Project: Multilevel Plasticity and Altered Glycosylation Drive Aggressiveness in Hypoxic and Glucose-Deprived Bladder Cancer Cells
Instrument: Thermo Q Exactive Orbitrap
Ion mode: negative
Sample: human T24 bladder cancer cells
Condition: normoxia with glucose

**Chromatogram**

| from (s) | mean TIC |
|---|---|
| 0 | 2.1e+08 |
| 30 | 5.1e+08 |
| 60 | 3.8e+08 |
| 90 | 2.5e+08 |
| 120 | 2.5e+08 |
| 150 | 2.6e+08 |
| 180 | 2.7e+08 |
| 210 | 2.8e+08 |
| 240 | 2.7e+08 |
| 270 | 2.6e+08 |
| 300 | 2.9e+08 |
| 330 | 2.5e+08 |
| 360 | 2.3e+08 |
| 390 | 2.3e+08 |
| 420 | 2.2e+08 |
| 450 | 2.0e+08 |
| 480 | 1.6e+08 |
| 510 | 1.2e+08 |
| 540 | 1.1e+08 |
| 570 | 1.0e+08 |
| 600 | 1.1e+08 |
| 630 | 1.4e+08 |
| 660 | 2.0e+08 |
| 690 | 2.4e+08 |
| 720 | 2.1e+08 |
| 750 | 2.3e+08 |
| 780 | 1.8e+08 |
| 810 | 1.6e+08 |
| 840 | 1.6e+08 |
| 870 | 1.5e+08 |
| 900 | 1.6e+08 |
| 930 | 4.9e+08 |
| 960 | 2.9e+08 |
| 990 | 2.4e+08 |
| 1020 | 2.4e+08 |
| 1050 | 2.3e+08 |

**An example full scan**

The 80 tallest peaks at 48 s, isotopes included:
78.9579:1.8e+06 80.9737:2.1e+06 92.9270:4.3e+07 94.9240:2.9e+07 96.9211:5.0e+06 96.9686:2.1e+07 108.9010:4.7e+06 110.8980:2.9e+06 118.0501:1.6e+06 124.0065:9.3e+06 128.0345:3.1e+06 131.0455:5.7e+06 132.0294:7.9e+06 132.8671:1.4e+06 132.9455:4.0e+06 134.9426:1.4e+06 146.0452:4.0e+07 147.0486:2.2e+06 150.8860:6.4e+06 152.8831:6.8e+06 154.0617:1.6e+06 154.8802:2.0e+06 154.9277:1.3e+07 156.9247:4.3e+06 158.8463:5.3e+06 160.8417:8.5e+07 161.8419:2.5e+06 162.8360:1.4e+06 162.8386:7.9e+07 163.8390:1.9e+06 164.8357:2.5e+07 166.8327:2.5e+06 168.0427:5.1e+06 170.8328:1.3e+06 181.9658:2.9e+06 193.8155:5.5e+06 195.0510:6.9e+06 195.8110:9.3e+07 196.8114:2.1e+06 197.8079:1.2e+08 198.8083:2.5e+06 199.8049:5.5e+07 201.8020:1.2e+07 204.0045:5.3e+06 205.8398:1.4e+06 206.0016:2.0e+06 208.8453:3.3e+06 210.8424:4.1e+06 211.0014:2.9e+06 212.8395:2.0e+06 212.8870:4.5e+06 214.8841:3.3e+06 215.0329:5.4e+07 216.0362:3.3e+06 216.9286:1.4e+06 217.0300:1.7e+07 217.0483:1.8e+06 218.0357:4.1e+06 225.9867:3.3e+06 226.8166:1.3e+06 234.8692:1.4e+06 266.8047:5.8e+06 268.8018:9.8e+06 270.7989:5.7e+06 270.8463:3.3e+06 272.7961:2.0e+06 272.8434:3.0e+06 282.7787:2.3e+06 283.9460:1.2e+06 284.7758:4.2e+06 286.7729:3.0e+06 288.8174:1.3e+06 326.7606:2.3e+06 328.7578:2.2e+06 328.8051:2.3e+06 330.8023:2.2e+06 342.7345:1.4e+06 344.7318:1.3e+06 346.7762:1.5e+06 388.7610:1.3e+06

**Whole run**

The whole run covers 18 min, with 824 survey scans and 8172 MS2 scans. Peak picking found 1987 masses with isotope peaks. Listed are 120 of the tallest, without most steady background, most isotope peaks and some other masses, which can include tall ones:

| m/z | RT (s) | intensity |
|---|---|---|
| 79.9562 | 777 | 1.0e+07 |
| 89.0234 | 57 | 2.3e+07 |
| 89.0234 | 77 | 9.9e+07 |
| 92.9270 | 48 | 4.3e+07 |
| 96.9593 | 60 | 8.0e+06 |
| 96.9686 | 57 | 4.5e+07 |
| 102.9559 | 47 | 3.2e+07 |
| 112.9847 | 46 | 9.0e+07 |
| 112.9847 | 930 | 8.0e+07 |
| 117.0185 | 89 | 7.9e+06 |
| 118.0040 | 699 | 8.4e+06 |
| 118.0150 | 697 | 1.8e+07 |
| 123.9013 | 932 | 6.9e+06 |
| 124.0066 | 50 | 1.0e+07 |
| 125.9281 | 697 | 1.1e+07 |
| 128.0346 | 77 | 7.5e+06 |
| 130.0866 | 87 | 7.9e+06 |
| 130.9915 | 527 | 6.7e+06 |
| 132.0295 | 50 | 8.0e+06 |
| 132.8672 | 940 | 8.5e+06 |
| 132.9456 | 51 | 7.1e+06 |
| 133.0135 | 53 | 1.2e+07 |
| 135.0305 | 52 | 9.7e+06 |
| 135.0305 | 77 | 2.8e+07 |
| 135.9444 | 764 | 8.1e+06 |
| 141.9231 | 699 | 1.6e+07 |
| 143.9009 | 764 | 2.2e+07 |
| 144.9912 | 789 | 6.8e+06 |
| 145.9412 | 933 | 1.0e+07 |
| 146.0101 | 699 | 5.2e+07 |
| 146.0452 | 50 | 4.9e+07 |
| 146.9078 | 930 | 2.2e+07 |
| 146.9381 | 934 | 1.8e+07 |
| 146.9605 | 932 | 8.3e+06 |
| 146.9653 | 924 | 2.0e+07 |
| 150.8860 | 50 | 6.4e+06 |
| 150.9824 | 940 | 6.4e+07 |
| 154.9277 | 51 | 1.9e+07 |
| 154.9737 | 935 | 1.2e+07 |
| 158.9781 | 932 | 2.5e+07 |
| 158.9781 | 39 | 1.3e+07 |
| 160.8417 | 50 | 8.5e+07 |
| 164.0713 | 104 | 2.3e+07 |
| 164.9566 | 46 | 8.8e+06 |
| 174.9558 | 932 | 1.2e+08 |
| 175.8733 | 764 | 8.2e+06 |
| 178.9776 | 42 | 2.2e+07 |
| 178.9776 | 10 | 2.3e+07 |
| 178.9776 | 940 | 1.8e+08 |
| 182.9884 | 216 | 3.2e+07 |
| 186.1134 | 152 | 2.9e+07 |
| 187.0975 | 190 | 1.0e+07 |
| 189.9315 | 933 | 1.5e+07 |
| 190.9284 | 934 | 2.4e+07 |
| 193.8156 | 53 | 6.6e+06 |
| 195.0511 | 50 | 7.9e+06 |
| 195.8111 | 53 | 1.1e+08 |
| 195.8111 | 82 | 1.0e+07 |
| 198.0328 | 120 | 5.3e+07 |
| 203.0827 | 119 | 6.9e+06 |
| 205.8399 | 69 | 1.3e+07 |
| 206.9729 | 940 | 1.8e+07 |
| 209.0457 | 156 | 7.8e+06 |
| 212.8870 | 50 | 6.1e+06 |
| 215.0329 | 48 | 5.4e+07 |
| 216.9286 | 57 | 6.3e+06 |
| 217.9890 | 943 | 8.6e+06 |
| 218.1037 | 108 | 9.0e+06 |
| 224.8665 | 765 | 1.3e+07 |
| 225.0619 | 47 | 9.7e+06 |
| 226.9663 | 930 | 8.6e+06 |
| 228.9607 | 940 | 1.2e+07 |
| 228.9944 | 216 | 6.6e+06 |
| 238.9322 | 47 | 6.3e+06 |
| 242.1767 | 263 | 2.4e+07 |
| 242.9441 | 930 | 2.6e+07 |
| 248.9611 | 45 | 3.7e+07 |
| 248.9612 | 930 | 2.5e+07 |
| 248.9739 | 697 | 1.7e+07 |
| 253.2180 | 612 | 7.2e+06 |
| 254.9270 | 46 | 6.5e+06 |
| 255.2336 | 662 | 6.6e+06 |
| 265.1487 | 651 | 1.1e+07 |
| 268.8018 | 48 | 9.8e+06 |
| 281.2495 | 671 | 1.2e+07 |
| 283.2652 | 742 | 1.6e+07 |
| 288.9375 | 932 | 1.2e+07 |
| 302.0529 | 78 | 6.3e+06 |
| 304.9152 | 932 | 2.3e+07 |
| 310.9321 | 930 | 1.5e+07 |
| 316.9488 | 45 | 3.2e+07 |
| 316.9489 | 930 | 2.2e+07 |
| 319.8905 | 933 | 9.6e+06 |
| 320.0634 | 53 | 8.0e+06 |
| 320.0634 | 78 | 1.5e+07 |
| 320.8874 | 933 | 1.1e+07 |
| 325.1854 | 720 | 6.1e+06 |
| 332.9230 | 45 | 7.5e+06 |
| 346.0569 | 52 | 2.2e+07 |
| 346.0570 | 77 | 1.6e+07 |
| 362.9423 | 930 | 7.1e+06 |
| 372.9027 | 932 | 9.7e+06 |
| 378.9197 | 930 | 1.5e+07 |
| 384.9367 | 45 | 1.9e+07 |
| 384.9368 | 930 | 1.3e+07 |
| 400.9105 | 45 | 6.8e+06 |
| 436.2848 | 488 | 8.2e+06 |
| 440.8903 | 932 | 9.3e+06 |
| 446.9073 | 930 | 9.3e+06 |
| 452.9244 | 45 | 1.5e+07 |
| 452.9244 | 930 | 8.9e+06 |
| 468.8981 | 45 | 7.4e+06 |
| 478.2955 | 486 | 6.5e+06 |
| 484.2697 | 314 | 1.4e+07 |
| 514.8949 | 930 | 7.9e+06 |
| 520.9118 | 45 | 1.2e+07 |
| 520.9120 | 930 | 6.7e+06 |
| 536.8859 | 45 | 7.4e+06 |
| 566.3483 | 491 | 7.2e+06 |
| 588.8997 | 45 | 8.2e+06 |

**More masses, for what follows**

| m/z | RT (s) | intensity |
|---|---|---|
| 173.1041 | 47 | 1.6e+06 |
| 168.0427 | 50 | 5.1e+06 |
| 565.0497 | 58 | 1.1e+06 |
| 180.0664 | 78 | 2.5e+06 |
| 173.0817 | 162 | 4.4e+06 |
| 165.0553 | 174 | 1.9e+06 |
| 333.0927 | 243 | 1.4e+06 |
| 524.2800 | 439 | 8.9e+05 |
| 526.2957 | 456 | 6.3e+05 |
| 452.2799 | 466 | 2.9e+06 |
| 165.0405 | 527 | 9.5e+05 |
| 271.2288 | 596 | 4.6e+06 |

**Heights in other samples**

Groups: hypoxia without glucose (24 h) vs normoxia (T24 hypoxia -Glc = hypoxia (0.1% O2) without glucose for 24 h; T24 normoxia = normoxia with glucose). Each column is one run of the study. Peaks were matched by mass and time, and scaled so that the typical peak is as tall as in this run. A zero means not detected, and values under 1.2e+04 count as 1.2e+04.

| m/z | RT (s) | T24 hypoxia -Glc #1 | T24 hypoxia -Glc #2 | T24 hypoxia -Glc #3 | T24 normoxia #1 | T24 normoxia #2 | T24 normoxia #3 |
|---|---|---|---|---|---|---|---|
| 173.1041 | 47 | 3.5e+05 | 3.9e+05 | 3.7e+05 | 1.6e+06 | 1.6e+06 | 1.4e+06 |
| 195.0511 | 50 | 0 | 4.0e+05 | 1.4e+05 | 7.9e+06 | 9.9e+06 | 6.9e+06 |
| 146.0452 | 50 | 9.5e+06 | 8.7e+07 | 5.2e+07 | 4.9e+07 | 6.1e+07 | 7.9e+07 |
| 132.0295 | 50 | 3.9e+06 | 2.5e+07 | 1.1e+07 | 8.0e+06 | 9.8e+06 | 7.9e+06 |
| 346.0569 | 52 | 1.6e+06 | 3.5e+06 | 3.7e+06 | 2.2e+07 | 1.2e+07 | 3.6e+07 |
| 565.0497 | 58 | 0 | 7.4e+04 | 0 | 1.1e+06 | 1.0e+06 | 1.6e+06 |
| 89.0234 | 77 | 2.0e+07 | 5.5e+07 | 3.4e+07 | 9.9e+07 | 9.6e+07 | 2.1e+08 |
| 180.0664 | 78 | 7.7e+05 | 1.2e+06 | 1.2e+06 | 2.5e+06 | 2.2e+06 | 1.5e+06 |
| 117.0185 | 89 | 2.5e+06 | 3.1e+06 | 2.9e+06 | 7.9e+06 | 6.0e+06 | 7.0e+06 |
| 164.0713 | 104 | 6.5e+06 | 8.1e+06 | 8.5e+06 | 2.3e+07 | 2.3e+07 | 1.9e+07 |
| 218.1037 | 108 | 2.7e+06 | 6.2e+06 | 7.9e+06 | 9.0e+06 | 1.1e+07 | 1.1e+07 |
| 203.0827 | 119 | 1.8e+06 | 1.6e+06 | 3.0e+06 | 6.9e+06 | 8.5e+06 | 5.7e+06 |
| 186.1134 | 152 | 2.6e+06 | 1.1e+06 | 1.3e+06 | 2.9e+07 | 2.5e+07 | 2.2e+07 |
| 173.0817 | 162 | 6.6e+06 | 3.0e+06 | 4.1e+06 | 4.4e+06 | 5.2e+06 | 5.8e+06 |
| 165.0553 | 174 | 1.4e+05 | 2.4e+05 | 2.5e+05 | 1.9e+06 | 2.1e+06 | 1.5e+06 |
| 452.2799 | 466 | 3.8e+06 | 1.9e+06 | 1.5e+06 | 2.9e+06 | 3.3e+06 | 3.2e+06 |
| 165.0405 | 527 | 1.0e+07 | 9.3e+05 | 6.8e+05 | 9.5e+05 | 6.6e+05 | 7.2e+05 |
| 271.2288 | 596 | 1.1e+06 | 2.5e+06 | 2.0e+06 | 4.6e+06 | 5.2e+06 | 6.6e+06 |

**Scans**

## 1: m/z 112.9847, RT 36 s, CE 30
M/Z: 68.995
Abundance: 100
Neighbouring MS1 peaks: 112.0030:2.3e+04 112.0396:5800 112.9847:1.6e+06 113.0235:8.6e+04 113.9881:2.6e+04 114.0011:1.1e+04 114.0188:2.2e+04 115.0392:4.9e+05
Tentatively Trifluoroacetic acid, O=C(O)C(F)(F)F or a related isomer (C2HF3O2, [M-H]-). Class: Carboxylic acids and derivatives.
Fragment ions: m/z 68.995 CF3- loss of CO2
Ranked candidates for C2HF3O2 [M-H]-: Trifluoroacetic acid, O=C(O)C(F)(F)F: 0.49; something else: 0.51

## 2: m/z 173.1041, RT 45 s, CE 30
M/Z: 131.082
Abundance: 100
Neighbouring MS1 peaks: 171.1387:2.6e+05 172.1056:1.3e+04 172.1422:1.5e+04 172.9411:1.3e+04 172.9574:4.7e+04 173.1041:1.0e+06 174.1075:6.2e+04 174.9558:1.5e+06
C6H14N4O2, seen as [M-H]-; assigned to Arginine, NC(N)=NCCCC(N)C(=O)O. Class: Carboxylic acids and derivatives.
Fragment ions: m/z 131.082 C5H11N2O2- loss of CH2N2
Ranked candidates for C6H14N4O2 [M-H]-: Arginine, NC(N)=NCCCC(N)C(=O)O: 0.92; something else: 0.08

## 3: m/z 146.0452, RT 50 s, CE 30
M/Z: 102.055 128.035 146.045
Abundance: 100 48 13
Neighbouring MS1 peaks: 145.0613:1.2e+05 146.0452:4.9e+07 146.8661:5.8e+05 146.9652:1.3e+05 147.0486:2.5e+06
C5H9NO4, seen as [M-H]-; assigned to glutamic acid, NC(CCC(=O)O)C(=O)O. Class: Carboxylic acids and derivatives.
Fragment ions: m/z 102.055 C4H8NO2- loss of CO2; m/z 128.035 C5H6NO3- loss of H2O; m/z 146.045 precursor
Ranked candidates for C5H9NO4 [M-H]-: glutamic acid, NC(CCC(=O)O)C(=O)O: 0.96; something else: 0.04

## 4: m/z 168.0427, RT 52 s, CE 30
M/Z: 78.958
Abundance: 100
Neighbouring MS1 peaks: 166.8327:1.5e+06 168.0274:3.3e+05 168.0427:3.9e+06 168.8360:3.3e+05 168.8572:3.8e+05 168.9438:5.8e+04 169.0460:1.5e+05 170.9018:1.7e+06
Tentatively Demanyl phosphate, CN(C)CCOP(=O)(O)O (C4H12NO4P, [M-H]-). Class: Organic phosphoric acids and derivatives.
Fragment ions: m/z 78.958 O3P- loss of C4H11NO
Ranked candidates for C4H12NO4P [M-H]-: Demanyl phosphate, CN(C)CCOP(=O)(O)O: 0.67; something else: 0.33

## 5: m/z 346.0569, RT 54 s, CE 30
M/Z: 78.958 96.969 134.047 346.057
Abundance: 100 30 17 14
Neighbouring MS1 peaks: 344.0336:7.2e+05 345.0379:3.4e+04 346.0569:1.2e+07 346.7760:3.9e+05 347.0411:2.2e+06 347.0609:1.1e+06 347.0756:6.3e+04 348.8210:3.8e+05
Likely adenosine 5'-monophosphate, Nc1ncnc2c1ncn2C1OC(COP(=O)(O)O)C(O)C1O (C10H14N5O7P, [M-H]-). Class: Purine nucleotides.
Fragment ions: m/z 78.958 O3P- metaphosphate; m/z 96.969 H2O4P- dihydrogen phosphate; m/z 134.047 C5H4N5- deprotonated adenine; m/z 346.057 precursor
Ranked candidates for C10H14N5O7P [M-H]-: adenosine 5'-monophosphate, Nc1ncnc2c1ncn2C1OC(COP(=O)(O)O)C(O)C1O: 0.86; something else: 0.14

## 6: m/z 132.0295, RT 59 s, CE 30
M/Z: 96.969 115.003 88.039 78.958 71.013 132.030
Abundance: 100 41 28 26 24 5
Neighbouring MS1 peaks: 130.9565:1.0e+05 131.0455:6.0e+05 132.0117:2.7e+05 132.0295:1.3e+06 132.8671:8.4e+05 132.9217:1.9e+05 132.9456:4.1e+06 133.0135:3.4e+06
Tentatively Aspartic acid, NC(CC(=O)O)C(=O)O (C4H7NO4, [M-H]-). Much of the strong signal is not assigned to this ion.

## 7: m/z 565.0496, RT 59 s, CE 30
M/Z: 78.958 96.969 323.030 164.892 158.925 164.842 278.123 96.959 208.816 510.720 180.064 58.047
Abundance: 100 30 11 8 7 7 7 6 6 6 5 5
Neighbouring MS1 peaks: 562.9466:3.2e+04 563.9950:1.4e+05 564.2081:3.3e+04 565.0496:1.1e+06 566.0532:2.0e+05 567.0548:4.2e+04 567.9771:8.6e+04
Tentatively Uridine diphosphate glucose, O=c1nc(O)ccn1C1OC(COP(=O)(O)OP(=O)(O)OC2OC(CO)C(O)C(O)C2O)C(O)C1O or a related isomer (C15H24N2O17P2, [M-H]-). Class: Pyrimidine nucleotides.
Fragment ions: m/z 78.958 O3P-; m/z 96.969 H2O4P-; m/z 323.030 C14H12O7P-

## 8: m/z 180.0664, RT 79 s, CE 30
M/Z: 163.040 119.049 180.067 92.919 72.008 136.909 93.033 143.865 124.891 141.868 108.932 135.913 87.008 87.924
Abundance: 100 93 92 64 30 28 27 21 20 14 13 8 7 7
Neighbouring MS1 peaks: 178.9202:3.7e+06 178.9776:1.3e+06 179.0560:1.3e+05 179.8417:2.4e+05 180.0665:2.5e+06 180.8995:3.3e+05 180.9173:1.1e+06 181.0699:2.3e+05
Likely Tyrosine, NC(Cc1ccc(O)cc1)C(=O)O (C9H11NO3, [M-H]-). Class: Carboxylic acids and derivatives.
Fragment ions: m/z 72.008 C2H2NO2- loss of C7H8O; m/z 87.008 C3H3O3- loss of C6H7N; m/z 93.033 C6H5O- (*c1ccc(O)cc1); m/z 119.049 C8H7O- loss of CH3NO2; m/z 163.040 C9H7O3- loss of NH3; m/z 180.067 precursor
Ranked candidates for C9H11NO3 [M-H]-: Tyrosine, NC(Cc1ccc(O)cc1)C(=O)O: 0.81; 3-Hydroxyphenylalanine, NC(Cc1cccc(O)c1)C(=O)O: 0.03; something else: 0.16

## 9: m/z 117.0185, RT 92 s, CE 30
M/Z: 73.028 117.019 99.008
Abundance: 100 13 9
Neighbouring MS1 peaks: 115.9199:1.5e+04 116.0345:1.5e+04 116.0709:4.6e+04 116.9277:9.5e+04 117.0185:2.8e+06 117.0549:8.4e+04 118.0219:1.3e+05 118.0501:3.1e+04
Likely Succinic acid, O=C(O)CCC(=O)O (C4H6O4, [M-H]-).
Fragment ions: m/z 73.028 C3H5O2- loss of CO2; m/z 99.008 C4H3O3- loss of H2O; m/z 117.019 precursor
Ranked candidates for C4H6O4 [M-H]-: Succinic acid, O=C(O)CCC(=O)O: 0.72; something else: 0.28

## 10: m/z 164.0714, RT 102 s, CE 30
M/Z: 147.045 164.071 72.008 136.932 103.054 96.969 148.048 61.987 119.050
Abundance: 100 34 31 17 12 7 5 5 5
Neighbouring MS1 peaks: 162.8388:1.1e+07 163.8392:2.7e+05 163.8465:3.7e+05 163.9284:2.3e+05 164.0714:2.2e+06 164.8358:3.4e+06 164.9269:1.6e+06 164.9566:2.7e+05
Level 2: Phenylalanine | C9H11NO2 | [M-H]- | NC(Cc1ccccc1)C(=O)O. Belongs to Carboxylic acids and derivatives.
Fragment ions: m/z 72.008 C2H2NO2- loss of C7H8; m/z 147.045 C9H7O2- loss of NH3; m/z 164.071 precursor

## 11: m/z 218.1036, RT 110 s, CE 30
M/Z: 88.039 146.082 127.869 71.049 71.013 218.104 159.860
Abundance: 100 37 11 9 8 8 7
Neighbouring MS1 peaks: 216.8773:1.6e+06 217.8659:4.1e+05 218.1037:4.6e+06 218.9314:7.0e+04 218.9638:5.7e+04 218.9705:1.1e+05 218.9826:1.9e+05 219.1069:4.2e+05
Neutral formula C9H17NO5 ([M-H]-); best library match pantothenic acid, SMILES CC(C)(CO)C(O)C(=O)NCCC(=O)O. Belongs to Organooxygen compounds.
Fragment ions: m/z 71.013 C3H3O2- loss of C6H13NO3; m/z 71.049 C4H7O- (*C(C)(C)CO); m/z 88.039 C3H6NO2- loss of C6H10O3; m/z 146.082 C6H12NO3- (*NC(=O)C(O)C(C)(C)CO); m/z 218.104 precursor

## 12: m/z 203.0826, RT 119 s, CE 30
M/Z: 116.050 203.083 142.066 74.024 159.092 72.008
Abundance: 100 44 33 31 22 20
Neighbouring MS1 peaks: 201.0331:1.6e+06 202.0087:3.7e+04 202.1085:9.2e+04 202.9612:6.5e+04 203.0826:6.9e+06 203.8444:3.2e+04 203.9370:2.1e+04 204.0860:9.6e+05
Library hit: Tryptophan; C11H12N2O2; [M-H]-; c1cccc2c(CC(N)C(=O)O)c[nH]c12. Class: Indoles and derivatives.
Fragment ions: m/z 72.008 C2H2NO2- loss of C9H9N; m/z 74.024 C2H4NO2- glycinate; m/z 116.050 C8H6N- (*c1c[nH]c2ccccc12); m/z 142.066 C10H8N- loss of CH3NO2; m/z 159.092 C10H11N2- loss of CO2; m/z 203.083 precursor

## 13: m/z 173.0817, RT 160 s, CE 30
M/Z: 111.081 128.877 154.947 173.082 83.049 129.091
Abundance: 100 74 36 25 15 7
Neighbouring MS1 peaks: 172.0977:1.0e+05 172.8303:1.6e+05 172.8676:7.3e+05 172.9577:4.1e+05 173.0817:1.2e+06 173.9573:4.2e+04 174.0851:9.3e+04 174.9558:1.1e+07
Tentatively Suberic acid, O=C(O)CCCCCCC(=O)O (C8H14O4, [M-H]-). Class: Fatty Acyls. The spectrum may be mixed.
Fragment ions: m/z 83.049 C5H7O- loss of C3H6O3; m/z 111.081 C7H11O- loss of CH2O3; m/z 129.091 C7H13O2- loss of CO2; m/z 173.082 precursor
Ranked candidates for C8H14O4 [M-H]-: Suberic acid, O=C(O)CCCCCCC(=O)O: 0.60; something else: 0.40

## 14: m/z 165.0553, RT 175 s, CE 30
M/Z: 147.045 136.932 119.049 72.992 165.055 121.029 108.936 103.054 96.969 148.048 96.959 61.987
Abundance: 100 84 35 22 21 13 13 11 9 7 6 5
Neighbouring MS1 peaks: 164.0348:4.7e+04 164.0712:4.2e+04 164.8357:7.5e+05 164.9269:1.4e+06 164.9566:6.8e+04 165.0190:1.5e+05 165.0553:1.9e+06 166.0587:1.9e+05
3-phenyllactic acid, C9H10O3, [M-H]-, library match (level 2). SMILES O=C(O)C(O)Cc1ccccc1 No standard was run, so an isomer is possible. Class: Phenylpropanoids and polyketides > Phenylpropanoic acids.
Fragment ions: m/z 72.992 C2HO3- loss of C7H8; m/z 103.054 C8H7- loss of CH2O3; m/z 119.049 C8H7O- loss of CH2O2; m/z 147.045 C9H7O2- loss of H2O; m/z 165.055 precursor

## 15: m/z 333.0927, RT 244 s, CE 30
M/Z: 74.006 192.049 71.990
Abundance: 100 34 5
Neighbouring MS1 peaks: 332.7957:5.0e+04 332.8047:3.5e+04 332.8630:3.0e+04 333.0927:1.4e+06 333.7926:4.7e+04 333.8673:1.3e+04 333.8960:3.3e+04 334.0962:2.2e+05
Penicillin G, CC1(C)SC2C(NC(=O)Cc3ccccc3)C(=O)N2C1C(=O)O or a close isomer (C16H18N2O4S, [M-H]-). Class: Peptidomimetics.
Fragment ions: m/z 71.990 C2H2NS-; m/z 74.006 C2H4NS-; m/z 192.049 C10H10NOS- loss of C6H7NO3

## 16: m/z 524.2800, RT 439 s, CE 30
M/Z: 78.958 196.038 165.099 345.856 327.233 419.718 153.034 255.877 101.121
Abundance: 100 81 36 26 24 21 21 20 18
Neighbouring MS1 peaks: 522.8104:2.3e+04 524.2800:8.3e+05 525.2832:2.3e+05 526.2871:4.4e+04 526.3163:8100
Level 3: LPE 22:6 | C27H44NO7P | [M-H]-. The chain is known only by its carbons and double bonds.
Fragment ions: m/z 78.958 O3P-; m/z 327.233 C22H31O2- loss of C5H12NO5P

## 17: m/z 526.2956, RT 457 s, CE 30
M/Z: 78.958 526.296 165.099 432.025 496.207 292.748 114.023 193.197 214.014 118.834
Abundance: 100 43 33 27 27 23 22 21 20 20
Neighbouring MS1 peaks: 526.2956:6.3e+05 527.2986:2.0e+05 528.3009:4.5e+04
Probably LPE 22:5, C27H46NO7P, as [M-H]-. A better scan would help confirm this.
Fragment ions: m/z 78.958 O3P-; m/z 526.296 precursor

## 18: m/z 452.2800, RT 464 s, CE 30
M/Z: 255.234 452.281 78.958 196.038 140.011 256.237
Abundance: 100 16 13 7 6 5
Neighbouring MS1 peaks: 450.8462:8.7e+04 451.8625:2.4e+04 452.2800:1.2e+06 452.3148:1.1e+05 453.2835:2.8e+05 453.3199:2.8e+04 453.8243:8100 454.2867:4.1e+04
C21H44NO7P, seen as [M-H]-: LPE 16:0. Class: lysophosphatidylethanolamine.
Fragment ions: m/z 78.958 O3P-; m/z 140.011 C2H7NO4P-; m/z 452.281 precursor

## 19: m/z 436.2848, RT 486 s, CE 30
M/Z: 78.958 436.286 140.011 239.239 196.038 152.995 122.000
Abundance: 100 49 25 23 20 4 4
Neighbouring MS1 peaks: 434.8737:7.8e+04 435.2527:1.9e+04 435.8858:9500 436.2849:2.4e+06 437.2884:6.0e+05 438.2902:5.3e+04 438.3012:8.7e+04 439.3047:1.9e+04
Tentatively the lipid LPE O-16:1 (C21H44NO6P, [M-H]-).
Fragment ions: m/z 78.958 O3P-; m/z 122.000 C2H5NO3P-; m/z 140.011 C2H7NO4P-; m/z 152.995 C3H6O5P-; m/z 436.286 precursor

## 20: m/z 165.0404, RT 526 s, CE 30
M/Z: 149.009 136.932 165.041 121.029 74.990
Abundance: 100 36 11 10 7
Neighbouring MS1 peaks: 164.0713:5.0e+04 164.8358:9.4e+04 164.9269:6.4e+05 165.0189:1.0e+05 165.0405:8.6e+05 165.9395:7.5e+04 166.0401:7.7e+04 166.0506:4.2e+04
Tentatively Xylonic acid, O=C(O)C(O)C(O)C(O)CO (C5H10O6, [M-H]-). The call may need more than this one scan. The spectrum may be mixed.
Fragment ions: m/z 149.009 C4H5O6- loss of CH4; m/z 165.041 precursor
Ranked candidates for C5H10O6 [M-H]-: Xylonic acid, O=C(O)C(O)C(O)C(O)CO: 0.53; something else: 0.47

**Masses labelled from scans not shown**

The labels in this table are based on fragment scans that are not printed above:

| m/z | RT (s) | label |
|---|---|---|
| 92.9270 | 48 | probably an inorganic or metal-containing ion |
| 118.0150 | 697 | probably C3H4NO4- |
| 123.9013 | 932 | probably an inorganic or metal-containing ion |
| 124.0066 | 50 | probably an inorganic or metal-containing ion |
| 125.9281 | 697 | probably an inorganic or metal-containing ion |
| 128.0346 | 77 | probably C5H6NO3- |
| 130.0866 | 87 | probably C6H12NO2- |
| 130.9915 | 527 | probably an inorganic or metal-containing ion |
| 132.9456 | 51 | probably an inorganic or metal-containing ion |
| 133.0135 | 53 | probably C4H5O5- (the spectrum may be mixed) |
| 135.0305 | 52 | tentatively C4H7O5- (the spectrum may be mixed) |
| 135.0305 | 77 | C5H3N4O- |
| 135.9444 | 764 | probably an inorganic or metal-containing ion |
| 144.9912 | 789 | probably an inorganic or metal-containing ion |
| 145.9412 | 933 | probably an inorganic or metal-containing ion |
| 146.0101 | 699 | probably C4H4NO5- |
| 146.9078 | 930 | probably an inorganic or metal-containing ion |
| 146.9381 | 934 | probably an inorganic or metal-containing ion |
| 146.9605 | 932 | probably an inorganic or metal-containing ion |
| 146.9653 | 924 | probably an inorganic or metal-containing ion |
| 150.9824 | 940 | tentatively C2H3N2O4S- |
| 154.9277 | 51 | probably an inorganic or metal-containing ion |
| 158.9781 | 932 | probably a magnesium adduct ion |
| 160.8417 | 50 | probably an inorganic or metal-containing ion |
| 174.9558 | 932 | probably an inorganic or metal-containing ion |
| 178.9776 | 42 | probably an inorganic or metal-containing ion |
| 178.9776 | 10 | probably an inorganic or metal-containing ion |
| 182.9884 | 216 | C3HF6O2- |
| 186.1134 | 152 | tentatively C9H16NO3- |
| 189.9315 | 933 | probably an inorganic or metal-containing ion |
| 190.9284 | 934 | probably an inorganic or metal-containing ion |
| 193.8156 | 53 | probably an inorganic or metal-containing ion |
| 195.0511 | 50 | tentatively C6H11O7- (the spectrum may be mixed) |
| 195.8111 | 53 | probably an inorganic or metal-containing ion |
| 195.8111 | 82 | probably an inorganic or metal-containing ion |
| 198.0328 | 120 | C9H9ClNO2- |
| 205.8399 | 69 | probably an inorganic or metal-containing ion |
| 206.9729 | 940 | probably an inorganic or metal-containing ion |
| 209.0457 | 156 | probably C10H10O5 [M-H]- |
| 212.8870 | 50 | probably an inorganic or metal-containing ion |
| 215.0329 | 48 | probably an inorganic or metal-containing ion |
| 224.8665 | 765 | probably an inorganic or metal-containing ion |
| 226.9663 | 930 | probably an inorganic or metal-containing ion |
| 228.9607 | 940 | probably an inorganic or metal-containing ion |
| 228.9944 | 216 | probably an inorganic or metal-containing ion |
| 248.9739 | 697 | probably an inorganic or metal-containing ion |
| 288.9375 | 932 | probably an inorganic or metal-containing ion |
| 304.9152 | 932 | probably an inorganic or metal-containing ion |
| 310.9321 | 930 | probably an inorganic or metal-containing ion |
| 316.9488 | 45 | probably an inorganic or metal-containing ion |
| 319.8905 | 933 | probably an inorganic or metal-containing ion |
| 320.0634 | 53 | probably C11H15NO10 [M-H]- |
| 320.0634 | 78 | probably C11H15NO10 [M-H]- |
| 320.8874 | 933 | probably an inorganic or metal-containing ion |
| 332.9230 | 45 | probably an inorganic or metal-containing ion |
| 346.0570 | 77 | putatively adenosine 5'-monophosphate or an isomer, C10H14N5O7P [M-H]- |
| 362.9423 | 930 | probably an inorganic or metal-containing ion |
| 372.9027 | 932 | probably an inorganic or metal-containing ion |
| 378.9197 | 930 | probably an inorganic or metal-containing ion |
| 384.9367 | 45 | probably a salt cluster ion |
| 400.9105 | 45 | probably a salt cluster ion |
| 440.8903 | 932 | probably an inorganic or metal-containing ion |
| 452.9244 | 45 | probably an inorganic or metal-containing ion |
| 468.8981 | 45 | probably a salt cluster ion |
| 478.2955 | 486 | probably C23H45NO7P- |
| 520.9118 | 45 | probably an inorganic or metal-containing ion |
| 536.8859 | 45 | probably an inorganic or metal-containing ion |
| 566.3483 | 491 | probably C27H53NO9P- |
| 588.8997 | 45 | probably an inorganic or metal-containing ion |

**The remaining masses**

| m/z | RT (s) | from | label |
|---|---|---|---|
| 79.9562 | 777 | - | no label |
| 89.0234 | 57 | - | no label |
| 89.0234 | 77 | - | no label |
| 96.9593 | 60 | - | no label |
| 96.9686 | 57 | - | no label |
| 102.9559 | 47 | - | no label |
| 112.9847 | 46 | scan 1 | tentatively Trifluoroacetic acid or an isomer, C2HF3O2 [M-H]-, usually a lab contaminant |
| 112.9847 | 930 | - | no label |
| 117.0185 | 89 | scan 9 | likely Succinic acid, C4H6O4 [M-H]- |
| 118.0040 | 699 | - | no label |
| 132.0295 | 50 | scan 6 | tentatively Aspartic acid, C4H7NO4 [M-H]- (the spectrum may be mixed) |
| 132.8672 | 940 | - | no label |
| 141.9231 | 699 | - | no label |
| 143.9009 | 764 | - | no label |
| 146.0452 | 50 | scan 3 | glutamic acid, C5H9NO4 [M-H]- |
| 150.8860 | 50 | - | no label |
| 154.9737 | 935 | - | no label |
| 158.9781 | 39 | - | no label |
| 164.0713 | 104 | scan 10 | putatively Phenylalanine, C9H11NO2 [M-H]- |
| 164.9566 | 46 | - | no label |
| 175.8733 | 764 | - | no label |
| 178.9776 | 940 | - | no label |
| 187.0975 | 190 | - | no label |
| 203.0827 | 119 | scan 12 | putatively Tryptophan, C11H12N2O2 [M-H]- |
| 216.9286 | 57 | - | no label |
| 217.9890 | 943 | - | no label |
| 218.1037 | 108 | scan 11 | putatively pantothenic acid, C9H17NO5 [M-H]- |
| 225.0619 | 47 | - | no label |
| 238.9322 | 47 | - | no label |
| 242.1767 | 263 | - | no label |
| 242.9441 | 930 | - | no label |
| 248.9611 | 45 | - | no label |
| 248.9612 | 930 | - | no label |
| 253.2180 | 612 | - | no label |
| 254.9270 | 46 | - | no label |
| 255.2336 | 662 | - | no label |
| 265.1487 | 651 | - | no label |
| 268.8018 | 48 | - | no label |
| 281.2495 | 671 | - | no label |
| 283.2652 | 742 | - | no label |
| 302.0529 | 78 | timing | probably [M-H-H2O]- of the molecule that gives 320.0634 (C11H15NO10) |
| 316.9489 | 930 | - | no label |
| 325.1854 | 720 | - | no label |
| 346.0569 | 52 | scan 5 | likely adenosine 5'-monophosphate, C10H14N5O7P [M-H]- |
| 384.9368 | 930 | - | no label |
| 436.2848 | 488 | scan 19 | tentatively LPE O-16:1, C21H44NO6P [M-H]- |
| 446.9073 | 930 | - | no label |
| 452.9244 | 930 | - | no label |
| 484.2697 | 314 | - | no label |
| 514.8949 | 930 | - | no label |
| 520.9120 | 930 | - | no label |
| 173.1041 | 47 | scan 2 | Arginine, C6H14N4O2 [M-H]- |
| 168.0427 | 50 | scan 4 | tentatively Demanyl phosphate, C4H12NO4P [M-H]- |
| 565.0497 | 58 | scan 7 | tentatively Uridine diphosphate glucose or an isomer, C15H24N2O17P2 [M-H]- |
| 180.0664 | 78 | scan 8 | likely Tyrosine, C9H11NO3 [M-H]- |
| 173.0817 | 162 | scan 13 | tentatively Suberic acid, C8H14O4 [M-H]- (the spectrum may be mixed) |
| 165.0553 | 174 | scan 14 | putatively 3-phenyllactic acid, C9H10O3 [M-H]- |
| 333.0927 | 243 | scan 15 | Penicillin G or an isomer, C16H18N2O4S [M-H]- |
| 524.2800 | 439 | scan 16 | LPE 22:6, C27H44NO7P [M-H]- |
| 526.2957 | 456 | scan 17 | likely LPE 22:5, C27H46NO7P [M-H]- |
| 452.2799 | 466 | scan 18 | putatively LPE 16:0, C21H44NO7P [M-H]- |
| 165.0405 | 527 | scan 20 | tentatively Xylonic acid, C5H10O6 [M-H]- (the spectrum may be mixed) |
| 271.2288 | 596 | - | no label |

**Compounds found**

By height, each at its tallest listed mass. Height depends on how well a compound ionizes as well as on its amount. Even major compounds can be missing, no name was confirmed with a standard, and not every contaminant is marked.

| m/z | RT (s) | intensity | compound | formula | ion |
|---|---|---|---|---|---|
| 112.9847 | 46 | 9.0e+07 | tentatively Trifluoroacetic acid or an isomer, usually a lab contaminant | C2HF3O2 | [M-H]- |
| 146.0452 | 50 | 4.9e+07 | glutamic acid | C5H9NO4 | [M-H]- |
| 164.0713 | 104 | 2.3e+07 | putatively Phenylalanine | C9H11NO2 | [M-H]- |
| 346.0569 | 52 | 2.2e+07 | likely adenosine 5'-monophosphate | C10H14N5O7P | [M-H]- |
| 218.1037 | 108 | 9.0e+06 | putatively pantothenic acid | C9H17NO5 | [M-H]- |
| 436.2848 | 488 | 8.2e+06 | tentatively LPE O-16:1 | C21H44NO6P | [M-H]- |
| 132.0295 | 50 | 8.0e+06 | tentatively Aspartic acid (the spectrum may be mixed) | C4H7NO4 | [M-H]- |
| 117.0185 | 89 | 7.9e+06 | likely Succinic acid | C4H6O4 | [M-H]- |
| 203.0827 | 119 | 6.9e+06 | putatively Tryptophan | C11H12N2O2 | [M-H]- |
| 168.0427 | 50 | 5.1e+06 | tentatively Demanyl phosphate | C4H12NO4P | [M-H]- |
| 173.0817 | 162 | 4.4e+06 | tentatively Suberic acid (the spectrum may be mixed) | C8H14O4 | [M-H]- |
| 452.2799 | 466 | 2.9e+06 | putatively LPE 16:0 | C21H44NO7P | [M-H]- |
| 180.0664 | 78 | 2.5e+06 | likely Tyrosine | C9H11NO3 | [M-H]- |
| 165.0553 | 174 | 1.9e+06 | putatively 3-phenyllactic acid | C9H10O3 | [M-H]- |
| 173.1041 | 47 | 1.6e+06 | Arginine | C6H14N4O2 | [M-H]- |
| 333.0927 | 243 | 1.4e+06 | Penicillin G or an isomer | C16H18N2O4S | [M-H]- |
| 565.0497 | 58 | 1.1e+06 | tentatively Uridine diphosphate glucose or an isomer | C15H24N2O17P2 | [M-H]- |
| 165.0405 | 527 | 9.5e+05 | tentatively Xylonic acid (the spectrum may be mixed) | C5H10O6 | [M-H]- |
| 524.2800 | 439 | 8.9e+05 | LPE 22:6 | C27H44NO7P | [M-H]- |
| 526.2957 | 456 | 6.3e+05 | likely LPE 22:5 | C27H46NO7P | [M-H]- |

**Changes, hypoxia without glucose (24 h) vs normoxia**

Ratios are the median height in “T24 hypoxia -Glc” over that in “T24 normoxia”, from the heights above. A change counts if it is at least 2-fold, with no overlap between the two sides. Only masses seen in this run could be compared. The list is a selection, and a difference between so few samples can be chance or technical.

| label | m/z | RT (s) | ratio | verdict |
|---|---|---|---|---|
| tentatively Aspartic acid, C4H7NO4 [M-H]- (the spectrum may be mixed) | 132.0295 | 50 | 1.4 | no clear difference |
| tentatively Xylonic acid, C5H10O6 [M-H]- (the spectrum may be mixed) | 165.0405 | 527 | 1.3 | no clear difference |
| glutamic acid, C5H9NO4 [M-H]- | 146.0452 | 50 | 0.85 | no clear difference |
| tentatively Suberic acid, C8H14O4 [M-H]- (the spectrum may be mixed) | 173.0817 | 162 | 0.79 | no clear difference |
| putatively LPE 16:0, C21H44NO7P [M-H]- | 452.2799 | 466 | 0.59 | no clear difference |
| putatively pantothenic acid, C9H17NO5 [M-H]- | 218.1037 | 108 | 0.56 | no clear difference |
| likely Tyrosine, C9H11NO3 [M-H]- | 180.0664 | 78 | 0.55 | no clear difference |
| likely Succinic acid, C4H6O4 [M-H]- | 117.0185 | 89 | 0.41 | down in T24 hypoxia -Glc |
| no label | 271.2288 | 596 | 0.38 | down in T24 hypoxia -Glc |
| putatively Phenylalanine, C9H11NO2 [M-H]- | 164.0713 | 104 | 0.35 | down in T24 hypoxia -Glc |
| no label | 89.0234 | 77 | 0.34 | down in T24 hypoxia -Glc |
| putatively Tryptophan, C11H12N2O2 [M-H]- | 203.0827 | 119 | 0.26 | down in T24 hypoxia -Glc |
| Arginine, C6H14N4O2 [M-H]- | 173.1041 | 47 | 0.23 | down in T24 hypoxia -Glc |
| likely adenosine 5'-monophosphate, C10H14N5O7P [M-H]- | 346.0569 | 52 | 0.16 | down in T24 hypoxia -Glc |
| putatively 3-phenyllactic acid, C9H10O3 [M-H]- | 165.0553 | 174 | 0.13 | down in T24 hypoxia -Glc |
| tentatively C9H16NO3- | 186.1134 | 152 | 0.052 | down in T24 hypoxia -Glc |
| tentatively C6H11O7- (the spectrum may be mixed) | 195.0511 | 50 | 0.018 | down in T24 hypoxia -Glc |
| tentatively Uridine diphosphate glucose or an isomer, C15H24N2O17P2 [M-H]- | 565.0497 | 58 | under 0.011 | down in T24 hypoxia -Glc |